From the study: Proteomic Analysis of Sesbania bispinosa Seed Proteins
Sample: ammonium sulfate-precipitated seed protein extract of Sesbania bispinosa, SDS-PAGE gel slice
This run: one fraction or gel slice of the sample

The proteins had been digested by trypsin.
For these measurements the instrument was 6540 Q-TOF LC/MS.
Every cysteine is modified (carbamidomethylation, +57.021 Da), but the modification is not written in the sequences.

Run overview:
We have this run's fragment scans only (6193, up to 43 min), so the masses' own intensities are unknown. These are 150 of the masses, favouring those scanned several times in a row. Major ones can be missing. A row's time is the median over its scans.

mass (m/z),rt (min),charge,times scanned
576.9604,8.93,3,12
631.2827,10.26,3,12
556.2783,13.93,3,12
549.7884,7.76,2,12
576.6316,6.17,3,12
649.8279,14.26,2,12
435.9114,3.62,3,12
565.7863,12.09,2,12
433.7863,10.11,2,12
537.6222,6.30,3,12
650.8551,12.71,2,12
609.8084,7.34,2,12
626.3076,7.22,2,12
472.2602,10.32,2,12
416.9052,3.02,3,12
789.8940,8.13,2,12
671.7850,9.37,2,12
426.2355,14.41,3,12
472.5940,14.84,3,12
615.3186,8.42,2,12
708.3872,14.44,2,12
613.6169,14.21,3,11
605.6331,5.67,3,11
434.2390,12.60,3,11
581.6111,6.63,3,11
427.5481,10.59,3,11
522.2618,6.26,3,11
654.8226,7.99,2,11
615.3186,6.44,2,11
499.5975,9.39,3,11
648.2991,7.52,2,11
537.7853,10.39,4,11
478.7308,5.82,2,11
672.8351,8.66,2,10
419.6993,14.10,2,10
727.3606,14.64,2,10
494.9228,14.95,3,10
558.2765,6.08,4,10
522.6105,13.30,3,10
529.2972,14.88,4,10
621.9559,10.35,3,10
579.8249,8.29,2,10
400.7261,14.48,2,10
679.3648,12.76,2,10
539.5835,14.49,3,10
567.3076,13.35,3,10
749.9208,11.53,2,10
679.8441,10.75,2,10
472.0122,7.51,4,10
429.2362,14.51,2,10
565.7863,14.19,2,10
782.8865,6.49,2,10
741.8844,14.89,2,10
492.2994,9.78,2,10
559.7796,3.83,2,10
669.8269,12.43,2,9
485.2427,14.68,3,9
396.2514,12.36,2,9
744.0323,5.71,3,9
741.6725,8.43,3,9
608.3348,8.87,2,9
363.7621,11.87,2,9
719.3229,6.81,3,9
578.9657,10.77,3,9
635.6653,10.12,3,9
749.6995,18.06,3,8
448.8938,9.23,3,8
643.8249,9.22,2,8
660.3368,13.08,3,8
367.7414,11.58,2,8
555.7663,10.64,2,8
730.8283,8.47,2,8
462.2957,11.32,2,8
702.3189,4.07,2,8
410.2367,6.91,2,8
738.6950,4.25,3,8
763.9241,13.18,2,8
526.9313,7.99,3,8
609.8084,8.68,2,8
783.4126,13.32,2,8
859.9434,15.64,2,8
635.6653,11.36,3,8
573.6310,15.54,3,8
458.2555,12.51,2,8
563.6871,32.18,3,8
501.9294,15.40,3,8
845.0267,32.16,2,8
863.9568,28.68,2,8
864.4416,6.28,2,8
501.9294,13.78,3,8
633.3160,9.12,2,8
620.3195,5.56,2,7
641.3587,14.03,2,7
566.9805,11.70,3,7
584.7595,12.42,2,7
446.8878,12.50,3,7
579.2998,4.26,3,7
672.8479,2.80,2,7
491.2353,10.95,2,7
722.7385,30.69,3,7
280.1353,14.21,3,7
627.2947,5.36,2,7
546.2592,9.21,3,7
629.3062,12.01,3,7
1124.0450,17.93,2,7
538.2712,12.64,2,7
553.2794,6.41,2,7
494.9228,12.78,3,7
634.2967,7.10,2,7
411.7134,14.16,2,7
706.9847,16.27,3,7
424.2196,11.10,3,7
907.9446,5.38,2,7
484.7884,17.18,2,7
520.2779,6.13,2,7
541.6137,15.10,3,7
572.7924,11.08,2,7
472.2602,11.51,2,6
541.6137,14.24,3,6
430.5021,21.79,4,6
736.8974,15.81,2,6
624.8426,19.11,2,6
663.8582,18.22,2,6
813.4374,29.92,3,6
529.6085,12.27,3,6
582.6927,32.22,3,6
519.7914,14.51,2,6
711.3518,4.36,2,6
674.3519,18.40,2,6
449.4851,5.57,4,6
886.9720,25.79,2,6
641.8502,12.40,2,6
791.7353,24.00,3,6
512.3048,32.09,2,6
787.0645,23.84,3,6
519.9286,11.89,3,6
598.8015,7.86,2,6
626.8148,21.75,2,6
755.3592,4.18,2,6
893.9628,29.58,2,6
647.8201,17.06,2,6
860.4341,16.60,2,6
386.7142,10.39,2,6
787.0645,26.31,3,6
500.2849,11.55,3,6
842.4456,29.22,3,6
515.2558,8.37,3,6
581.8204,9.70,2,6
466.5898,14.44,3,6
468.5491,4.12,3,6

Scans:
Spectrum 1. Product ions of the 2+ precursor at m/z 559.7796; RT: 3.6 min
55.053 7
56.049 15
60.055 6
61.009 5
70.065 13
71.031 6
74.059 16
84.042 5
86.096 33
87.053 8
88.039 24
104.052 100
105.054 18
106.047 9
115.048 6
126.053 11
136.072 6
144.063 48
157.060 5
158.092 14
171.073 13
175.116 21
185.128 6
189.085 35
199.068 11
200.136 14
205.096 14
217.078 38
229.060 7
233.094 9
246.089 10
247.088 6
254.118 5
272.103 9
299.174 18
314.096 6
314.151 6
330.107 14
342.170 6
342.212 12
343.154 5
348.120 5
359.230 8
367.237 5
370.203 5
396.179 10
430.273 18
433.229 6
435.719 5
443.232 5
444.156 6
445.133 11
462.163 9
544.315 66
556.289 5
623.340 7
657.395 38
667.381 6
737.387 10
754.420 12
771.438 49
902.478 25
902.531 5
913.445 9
Candidate: DTMNINALAR
Assignment confidence: high
Other candidates: none
Assignments: 175.116 y1, 359.230 y3, 430.273 y4, 544.315 y5, 657.395 y6, 771.438 y7, 902.478 y8, 217.078 b2, 348.120 b3, 462.163 b4, 158.092 y1-NH3, 342.212 y3-NH3, 754.420 y7-NH3, 443.232 y8-NH3 2+, 199.068 b2-H2O, 330.107 b3-H2O, 444.156 b4-H2O, 445.133 b4-NH3, 88.039 a1, 189.085 a2, 185.128 int AL, 205.096 int TM-CO, 233.094 int TM, 246.089 int MN, 342.170 int NIN, 370.203 int NALA, 74.059 T immonium, 86.096 L/I immonium, 87.053 N immonium, 104.052 M immonium, 105.054 M immonium 13C

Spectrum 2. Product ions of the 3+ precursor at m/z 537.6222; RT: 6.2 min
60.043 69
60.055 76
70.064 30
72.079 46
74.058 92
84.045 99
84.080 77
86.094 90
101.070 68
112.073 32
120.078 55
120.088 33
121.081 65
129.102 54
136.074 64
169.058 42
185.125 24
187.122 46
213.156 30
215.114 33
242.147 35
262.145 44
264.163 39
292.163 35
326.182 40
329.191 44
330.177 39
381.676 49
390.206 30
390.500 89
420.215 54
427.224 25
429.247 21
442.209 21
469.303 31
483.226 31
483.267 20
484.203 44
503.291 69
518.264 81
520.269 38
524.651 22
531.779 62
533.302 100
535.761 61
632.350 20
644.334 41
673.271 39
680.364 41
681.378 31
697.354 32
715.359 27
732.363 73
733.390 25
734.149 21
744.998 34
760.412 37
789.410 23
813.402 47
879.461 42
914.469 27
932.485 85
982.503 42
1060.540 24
Candidate: KYQLFAQTLQQSR
Assignment confidence: high
Other candidates: none
Assignments: 262.145 y2, 390.206 y3, 518.264 y4, 292.163 b2, 420.215 b3, 533.302 b4, 680.364 b5, 879.461 b7, 715.359 y6-NH3, 914.469 y8-NH3, 1060.540 y9-H2O, 733.390 b6-H2O, 264.163 a2, 60.043 S immonium, 74.058 T immonium, 84.045 Q-NH3 immonium, 84.080 K-NH3 immonium, 86.094 L/I immonium, 101.070 Q immonium, 120.078 F immonium, 136.074 Y immonium, 681.378 b5 13C

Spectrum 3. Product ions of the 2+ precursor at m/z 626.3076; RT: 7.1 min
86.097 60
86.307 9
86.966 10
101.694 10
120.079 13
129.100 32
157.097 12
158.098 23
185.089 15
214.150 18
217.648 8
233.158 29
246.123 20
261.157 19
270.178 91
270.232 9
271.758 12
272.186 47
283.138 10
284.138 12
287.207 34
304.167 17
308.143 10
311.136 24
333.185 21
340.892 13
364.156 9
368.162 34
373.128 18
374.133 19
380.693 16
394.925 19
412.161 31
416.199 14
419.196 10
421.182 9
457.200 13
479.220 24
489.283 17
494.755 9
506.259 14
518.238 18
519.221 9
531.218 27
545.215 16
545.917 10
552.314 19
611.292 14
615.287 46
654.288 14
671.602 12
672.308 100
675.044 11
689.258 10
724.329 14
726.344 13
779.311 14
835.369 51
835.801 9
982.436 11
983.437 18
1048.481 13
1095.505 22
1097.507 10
Candidate: GVLFYGPPGCGK
Assignment confidence: high
Other candidates: none
Assignments: 421.182 y4, 518.238 y5, 615.287 y6, 308.143 y6 2+, 672.308 y7, 835.369 y8, 982.436 y9, 157.097 b2, 270.178 b3, 1048.481 b10, 129.100 a2, 368.162 int FYG, 412.161 int PPGC, 86.097 L/I immonium, 120.079 F immonium

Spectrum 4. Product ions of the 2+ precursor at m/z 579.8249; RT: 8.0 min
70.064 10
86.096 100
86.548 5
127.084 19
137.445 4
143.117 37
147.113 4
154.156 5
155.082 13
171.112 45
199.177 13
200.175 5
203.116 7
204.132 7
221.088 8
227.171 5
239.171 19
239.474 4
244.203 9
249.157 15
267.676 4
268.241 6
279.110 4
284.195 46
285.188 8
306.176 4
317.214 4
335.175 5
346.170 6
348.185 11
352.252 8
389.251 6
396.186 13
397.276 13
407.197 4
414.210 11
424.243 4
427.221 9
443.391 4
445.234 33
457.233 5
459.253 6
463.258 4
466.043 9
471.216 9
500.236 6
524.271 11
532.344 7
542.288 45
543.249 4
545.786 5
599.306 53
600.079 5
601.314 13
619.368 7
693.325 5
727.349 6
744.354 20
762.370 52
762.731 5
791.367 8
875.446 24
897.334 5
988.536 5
Candidate: GILLYGPPGSGK
Assignment confidence: high
Other candidates: none
Assignments: 147.113 y1, 204.132 y2, 348.185 y4, 445.234 y5, 542.288 y6, 599.306 y7, 762.370 y8, 875.446 y9, 988.536 y10, 171.112 b2, 284.195 b3, 397.276 b4, 427.221 y5-H2O, 524.271 y6-H2O, 744.354 y8-H2O, 143.117 a2, 127.084 int GP-CO, 155.082 int GP, 199.177 int IL-CO, 221.088 int YG, 227.171 int IL, 396.186 int PPGSG, 70.064 P immonium, 86.096 L/I immonium

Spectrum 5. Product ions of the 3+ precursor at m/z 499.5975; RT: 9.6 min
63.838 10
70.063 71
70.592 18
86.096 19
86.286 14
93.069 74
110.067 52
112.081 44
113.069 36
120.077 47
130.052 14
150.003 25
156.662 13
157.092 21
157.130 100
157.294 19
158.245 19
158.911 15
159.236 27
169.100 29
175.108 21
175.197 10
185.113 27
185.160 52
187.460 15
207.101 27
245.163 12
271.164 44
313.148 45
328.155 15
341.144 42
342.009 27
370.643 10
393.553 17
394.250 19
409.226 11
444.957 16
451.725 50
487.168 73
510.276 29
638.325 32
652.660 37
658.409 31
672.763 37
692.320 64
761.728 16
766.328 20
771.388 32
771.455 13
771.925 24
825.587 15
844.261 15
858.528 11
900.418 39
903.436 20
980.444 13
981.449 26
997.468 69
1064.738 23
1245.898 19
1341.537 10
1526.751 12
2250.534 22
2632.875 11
Candidate: AITTIPENFTPHR
Assignment confidence: fairly high
Other candidates: none
Assignments: 409.226 y3, 510.276 y4, 771.388 y6, 900.418 y7, 997.468 y8, 980.444 y8-NH3, 157.130 a2, 341.144 int PEN, 70.063 P immonium, 86.096 L/I immonium, 120.077 F immonium

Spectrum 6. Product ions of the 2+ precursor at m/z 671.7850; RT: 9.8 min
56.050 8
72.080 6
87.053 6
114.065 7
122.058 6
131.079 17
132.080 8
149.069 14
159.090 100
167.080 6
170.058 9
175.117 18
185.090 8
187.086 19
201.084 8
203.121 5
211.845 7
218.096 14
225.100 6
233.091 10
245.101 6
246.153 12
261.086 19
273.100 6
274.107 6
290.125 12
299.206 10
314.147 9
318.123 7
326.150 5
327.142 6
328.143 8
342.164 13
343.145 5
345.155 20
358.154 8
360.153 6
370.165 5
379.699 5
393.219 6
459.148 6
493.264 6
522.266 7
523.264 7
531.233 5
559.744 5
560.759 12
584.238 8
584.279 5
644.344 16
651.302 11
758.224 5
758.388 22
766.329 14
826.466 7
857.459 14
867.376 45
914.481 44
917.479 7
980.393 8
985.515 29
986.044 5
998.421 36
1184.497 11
Candidate: SAWMTDEEFAR
Assignment confidence: high
Other candidates: none
Assignments: 175.117 y1, 246.153 y2, 393.219 y3, 522.266 y4, 651.302 y5, 326.150 y5 2+, 766.329 y6, 867.376 y7, 998.421 y8, 1184.497 y9, 345.155 b3, 980.393 y8-H2O, 584.238 y9-NH3 2+, 327.142 b3-H2O, 131.079 a2, 233.091 int MT, 290.125 int WM-CO, 318.123 int WM, 159.090 W immonium

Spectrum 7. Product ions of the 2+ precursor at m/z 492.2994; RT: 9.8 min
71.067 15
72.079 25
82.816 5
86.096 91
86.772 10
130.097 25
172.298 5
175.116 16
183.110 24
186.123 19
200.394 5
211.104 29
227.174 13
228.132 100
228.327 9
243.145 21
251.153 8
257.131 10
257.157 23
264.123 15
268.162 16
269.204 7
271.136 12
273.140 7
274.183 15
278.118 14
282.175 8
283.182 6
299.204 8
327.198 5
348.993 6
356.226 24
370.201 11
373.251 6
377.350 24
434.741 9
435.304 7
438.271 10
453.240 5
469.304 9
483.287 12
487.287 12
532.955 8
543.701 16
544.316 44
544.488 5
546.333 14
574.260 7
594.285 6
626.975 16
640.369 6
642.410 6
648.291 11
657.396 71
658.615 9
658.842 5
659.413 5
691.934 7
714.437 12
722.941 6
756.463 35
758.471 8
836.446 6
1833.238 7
Candidate: LNVLGNVVR
Assignment confidence: high
Other candidates: none
Assignments: 175.116 y1, 274.183 y2, 373.251 y3, 487.287 y4, 544.316 y5, 657.396 y6, 756.463 y7, 228.132 b2, 327.198 b3, 257.157 y2-NH3, 356.226 y3-NH3, 640.369 y6-NH3, 211.104 b2-NH3, 299.204 a3, 483.287 prec-H2O 2+, 271.136 int GNV, 370.201 int GNVV, 72.079 V immonium, 86.096 L/I immonium

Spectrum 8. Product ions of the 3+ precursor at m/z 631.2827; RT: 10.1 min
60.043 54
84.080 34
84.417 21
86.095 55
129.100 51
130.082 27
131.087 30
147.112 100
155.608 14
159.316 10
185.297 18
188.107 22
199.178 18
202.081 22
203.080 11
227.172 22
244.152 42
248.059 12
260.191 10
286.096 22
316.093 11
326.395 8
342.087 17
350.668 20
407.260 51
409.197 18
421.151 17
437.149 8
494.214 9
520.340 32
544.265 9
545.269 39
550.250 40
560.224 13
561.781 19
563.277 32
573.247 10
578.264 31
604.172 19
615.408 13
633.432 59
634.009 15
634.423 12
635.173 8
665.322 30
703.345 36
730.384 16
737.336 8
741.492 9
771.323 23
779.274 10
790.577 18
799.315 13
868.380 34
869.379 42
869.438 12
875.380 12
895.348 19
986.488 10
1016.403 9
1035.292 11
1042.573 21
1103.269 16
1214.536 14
Candidate: SNLSEFDDVQGHPGFDK
Assignment confidence: fairly high
Other candidates: none
Assignments: 147.112 y1, 409.197 y3, 563.277 y5, 350.668 y6 2+, 550.250 y10 2+, 1214.536 y11, 202.081 b2, 129.100 y1-H2O, 130.082 y1-NH3, 545.269 y5-H2O, 868.380 y8-NH3, 737.336 y13-NH3 2+, 60.043 a1, 84.080 K-NH3 immonium, 86.095 L/I immonium

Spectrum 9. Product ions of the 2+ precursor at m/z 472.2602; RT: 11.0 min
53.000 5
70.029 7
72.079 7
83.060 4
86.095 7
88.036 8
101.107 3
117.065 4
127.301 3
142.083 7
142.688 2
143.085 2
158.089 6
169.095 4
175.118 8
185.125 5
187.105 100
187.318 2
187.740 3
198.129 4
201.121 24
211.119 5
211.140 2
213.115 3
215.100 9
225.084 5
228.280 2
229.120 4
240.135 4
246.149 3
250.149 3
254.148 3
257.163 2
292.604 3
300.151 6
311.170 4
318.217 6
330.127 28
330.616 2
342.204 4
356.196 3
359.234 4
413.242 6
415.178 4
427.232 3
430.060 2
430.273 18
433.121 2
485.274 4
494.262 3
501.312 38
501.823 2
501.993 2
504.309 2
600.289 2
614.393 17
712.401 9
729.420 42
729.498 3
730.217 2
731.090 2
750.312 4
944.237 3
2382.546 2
Candidate: DVDLAALAR
Assignment confidence: high
Other candidates: none
Assignments: 175.118 y1, 246.149 y2, 359.234 y3, 430.273 y4, 501.312 y5, 614.393 y6, 729.420 y7, 215.100 b2, 330.127 b3, 158.089 y1-NH3, 342.204 y3-NH3, 413.242 y4-NH3, 712.401 y7-NH3, 88.036 a1, 187.105 a2, 185.125 int LA, 201.121 int DL-CO, 229.120 int DL, 300.151 int DLA, 72.079 V immonium, 86.095 L/I immonium

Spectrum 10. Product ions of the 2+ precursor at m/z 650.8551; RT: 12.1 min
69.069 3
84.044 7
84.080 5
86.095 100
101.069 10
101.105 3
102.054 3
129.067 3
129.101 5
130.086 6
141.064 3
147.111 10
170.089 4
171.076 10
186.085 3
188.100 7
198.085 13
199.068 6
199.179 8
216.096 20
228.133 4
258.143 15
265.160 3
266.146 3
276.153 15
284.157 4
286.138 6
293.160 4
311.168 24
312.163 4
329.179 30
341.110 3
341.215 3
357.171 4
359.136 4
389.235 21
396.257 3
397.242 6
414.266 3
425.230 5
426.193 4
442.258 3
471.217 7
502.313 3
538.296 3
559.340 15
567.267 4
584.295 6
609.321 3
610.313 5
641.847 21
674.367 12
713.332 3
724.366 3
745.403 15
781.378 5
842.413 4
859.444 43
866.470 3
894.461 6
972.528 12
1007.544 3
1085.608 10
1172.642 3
Candidate: QSLINADGIIEK
Assignment confidence: high
Other candidates: none
Assignments: 147.111 y1, 276.153 y2, 389.235 y3, 559.340 y5, 674.367 y6, 745.403 y7, 859.444 y8, 972.528 y9, 1085.608 y10, 1172.642 y11, 216.096 b2, 329.179 b3, 442.258 b4, 129.101 y1-H2O, 130.086 y1-NH3, 258.143 y2-H2O, 842.413 y8-NH3, 198.085 b2-H2O, 199.068 b2-NH3, 311.168 b3-H2O, 538.296 b5-H2O, 610.313 b6-NH3, 781.378 b8-H2O, 894.461 b9-H2O, 1007.544 b10-H2O, 101.069 a1, 188.100 a2, 414.266 a4, 641.847 prec-H2O 2+, 186.085 int NA, 228.133 int IN, 286.138 int DGI, 341.215 int LIN, 357.171 int ADGI, 84.044 E-H2O immonium, 84.080 K-NH3 immonium, 86.095 L/I immonium, 101.105 K immonium, 102.054 E immonium

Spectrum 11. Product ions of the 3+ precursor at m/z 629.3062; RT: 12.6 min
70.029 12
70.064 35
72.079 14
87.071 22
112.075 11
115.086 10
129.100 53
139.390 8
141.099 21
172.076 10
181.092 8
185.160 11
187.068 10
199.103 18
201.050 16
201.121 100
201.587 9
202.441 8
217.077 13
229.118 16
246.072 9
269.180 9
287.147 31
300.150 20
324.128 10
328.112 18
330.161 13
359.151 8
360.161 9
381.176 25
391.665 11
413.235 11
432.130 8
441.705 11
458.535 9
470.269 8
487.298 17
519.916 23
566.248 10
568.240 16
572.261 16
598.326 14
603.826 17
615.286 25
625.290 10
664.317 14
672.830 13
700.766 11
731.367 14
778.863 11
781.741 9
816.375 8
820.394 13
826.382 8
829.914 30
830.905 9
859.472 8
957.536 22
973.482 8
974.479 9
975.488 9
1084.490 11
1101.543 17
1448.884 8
Candidate: DITPDDKQELDEALQR
Assignment confidence: fairly high
Other candidates: none
Assignments: 487.298 y4, 731.367 y6, 973.482 y8, 1101.543 y9, 672.830 y11 2+, 778.863 y13 2+, 229.118 b2, 330.161 b3, 470.269 y4-NH3, 598.326 y5-H2O, 300.150 y5-NH3 2+, 1084.490 y9-NH3, 664.317 y11-NH3 2+, 820.394 y14-H2O 2+, 201.121 a2, 328.112 int PDD, 359.151 int DDK, 70.064 P immonium, 974.479 y8 13C, 975.488 y8 13C2

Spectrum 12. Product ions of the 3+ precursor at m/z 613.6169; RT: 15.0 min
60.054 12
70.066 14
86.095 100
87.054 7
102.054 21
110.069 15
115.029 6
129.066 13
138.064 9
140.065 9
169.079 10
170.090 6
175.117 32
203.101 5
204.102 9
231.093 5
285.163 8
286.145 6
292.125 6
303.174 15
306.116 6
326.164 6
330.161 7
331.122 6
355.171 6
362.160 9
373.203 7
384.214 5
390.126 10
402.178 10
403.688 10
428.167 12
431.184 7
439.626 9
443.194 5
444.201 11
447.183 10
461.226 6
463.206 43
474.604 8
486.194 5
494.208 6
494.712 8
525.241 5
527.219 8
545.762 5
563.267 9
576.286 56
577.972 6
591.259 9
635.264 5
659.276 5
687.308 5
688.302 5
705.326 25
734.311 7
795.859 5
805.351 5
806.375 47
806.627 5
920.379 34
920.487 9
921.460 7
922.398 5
Candidate: FTHGFSGADITEICQR
Assignment confidence: high
Other candidates: none
Assignments: 175.117 y1, 303.174 y2, 463.206 y3, 576.286 y4, 705.326 y5, 806.375 y6, 403.688 y6 2+, 795.859 y14 2+, 443.194 b4, 734.311 b7, 805.351 b8, 920.379 b9, 285.163 y2-H2O, 286.145 y2-NH3, 687.308 y5-H2O, 688.302 y5-NH3, 659.276 b6-H2O, 129.066 int GA, 203.101 int TE-CO, 231.093 int TE, 292.125 int GFS, 330.161 int DIT, 331.122 int SGAD, 402.178 int ICQ, 86.095 L/I immonium, 102.054 E immonium, 110.069 H immonium

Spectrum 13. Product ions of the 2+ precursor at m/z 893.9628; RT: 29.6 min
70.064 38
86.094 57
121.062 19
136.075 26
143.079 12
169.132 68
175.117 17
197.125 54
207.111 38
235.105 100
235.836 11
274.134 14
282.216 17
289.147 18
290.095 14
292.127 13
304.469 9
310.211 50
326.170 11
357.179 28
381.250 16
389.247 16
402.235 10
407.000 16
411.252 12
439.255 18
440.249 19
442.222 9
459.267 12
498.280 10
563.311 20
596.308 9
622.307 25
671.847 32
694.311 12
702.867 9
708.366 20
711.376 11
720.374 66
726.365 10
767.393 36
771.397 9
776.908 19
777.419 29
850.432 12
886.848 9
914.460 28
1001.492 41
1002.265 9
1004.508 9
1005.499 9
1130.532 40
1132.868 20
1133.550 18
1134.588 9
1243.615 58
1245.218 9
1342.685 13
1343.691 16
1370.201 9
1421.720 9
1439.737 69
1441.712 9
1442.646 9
Candidate: AYLPVIESFGFSSTLR
Assignment confidence: high
Other candidates: none
Assignments: 175.117 y1, 389.247 y3, 563.311 y5, 767.393 y7, 914.460 y8, 1001.492 y9, 1130.532 y10, 1243.615 y11, 622.307 y11 2+, 1342.685 y12, 671.847 y12 2+, 1439.737 y13, 720.374 y13 2+, 776.908 y14 2+, 235.105 b2, 1421.720 y13-H2O, 711.376 y13-H2O 2+, 207.111 a2, 169.132 int PV-CO, 197.125 int PV, 292.127 int SFG, 310.211 int LPV, 439.255 int PVIE, 70.064 P immonium, 86.094 L/I immonium, 136.075 Y immonium, 777.419 y14 2+ 13C, 1343.691 y12 13C

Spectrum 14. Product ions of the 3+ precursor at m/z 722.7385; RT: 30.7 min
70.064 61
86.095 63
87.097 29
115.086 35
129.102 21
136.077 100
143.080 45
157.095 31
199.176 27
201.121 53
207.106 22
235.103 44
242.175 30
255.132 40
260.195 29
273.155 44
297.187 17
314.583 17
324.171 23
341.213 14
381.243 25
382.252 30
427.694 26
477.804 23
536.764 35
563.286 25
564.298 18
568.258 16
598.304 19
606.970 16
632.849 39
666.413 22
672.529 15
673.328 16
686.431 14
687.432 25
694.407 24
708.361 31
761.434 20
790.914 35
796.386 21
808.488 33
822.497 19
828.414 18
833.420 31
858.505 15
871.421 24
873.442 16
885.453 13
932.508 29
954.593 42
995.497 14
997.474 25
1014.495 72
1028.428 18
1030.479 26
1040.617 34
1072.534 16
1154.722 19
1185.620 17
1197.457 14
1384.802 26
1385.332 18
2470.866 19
Candidate: AAYQLVHTEISPGLLEAIIK
Assignment confidence: low
Other candidates: none
Assignments: 260.195 y2, 686.431 y6, 1040.617 y10, 143.080 b2, 129.102 y1-H2O, 858.505 y16-NH3 2+, 995.497 b9-H2O, 598.304 b11-H2O 2+, 115.086 a2, 341.213 int QLV, 381.243 int PGLL, 70.064 P immonium, 86.095 L/I immonium, 136.077 Y immonium

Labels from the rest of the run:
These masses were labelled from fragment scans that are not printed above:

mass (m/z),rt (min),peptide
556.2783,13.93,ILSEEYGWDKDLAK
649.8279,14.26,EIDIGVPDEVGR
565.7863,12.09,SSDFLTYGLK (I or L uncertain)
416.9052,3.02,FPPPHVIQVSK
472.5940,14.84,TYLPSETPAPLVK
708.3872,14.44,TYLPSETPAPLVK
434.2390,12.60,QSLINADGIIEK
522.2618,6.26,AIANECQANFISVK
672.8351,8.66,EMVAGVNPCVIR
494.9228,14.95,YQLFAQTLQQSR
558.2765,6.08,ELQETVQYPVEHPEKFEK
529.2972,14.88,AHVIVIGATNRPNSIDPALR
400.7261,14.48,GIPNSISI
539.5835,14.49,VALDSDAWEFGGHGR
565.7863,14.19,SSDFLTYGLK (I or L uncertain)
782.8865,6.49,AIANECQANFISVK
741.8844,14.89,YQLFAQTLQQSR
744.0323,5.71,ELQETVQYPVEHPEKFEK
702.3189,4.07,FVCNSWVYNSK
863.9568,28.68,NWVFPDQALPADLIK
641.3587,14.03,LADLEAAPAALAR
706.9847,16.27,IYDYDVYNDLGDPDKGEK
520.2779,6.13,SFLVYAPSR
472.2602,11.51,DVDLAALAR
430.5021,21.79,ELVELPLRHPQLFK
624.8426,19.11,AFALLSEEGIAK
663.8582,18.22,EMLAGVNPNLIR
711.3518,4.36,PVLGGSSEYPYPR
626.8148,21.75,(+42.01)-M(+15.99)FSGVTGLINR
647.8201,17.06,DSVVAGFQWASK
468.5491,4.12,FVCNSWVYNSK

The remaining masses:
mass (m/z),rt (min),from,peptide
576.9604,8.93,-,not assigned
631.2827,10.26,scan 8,SNLSEFDDVQGHPGFDK
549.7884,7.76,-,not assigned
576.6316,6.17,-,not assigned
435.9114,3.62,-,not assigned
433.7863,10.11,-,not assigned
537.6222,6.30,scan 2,KYQLFAQTLQQSR
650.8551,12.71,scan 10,QSLINADGIIEK
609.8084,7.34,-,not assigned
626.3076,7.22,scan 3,GVLFYGPPGCGK
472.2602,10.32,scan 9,DVDLAALAR
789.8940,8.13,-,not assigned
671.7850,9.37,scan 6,SAWMTDEEFAR
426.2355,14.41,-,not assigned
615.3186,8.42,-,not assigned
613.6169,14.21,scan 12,FTHGFSGADITEICQR
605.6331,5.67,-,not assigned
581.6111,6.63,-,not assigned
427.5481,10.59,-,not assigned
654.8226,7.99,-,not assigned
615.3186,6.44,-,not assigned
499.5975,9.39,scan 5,AITTIPENFTPHR
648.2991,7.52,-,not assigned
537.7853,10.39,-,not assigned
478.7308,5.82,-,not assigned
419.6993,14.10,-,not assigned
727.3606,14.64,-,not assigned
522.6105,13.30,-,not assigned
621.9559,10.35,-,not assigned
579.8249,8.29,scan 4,GILLYGPPGSGK
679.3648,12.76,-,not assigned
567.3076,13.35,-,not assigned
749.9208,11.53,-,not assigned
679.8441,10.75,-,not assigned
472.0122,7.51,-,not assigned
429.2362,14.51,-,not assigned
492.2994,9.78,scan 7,LNVLGNVVR
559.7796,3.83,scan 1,DTMNINALAR
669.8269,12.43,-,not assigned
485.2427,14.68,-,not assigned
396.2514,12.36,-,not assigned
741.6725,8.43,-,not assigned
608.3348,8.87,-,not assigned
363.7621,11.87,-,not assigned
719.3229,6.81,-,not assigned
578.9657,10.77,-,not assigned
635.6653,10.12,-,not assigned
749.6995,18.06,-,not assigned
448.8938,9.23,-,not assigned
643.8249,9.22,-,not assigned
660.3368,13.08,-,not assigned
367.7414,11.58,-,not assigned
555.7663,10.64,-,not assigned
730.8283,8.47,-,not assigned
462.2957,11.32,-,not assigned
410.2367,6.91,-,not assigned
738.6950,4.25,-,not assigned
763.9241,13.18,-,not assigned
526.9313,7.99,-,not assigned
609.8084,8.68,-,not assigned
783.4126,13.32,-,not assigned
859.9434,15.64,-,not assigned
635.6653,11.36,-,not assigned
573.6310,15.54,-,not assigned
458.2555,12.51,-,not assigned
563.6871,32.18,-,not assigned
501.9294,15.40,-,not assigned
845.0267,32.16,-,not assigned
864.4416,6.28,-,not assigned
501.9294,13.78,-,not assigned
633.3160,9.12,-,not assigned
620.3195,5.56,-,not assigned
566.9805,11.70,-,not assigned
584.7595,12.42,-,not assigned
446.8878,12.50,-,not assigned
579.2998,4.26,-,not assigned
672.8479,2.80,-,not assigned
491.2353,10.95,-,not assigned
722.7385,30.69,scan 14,AAYQLVHTEISPGLLEAIIK (uncertain)
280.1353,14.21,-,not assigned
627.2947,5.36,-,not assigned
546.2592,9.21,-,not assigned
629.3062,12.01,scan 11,DITPDDKQELDEALQR
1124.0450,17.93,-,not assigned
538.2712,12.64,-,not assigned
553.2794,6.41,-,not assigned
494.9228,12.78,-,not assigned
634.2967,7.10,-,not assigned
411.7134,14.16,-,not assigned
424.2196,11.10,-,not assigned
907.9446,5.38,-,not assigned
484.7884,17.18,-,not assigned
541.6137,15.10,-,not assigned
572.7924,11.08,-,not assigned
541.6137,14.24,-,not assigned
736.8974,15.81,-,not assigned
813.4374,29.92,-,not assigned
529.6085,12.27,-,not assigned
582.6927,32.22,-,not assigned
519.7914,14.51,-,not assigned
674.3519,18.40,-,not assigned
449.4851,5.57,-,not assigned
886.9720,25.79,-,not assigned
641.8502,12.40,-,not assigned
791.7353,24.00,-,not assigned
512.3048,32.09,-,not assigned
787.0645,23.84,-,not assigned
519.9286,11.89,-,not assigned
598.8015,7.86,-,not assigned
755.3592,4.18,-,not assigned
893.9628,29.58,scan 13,AYLPVIESFGFSSTLR
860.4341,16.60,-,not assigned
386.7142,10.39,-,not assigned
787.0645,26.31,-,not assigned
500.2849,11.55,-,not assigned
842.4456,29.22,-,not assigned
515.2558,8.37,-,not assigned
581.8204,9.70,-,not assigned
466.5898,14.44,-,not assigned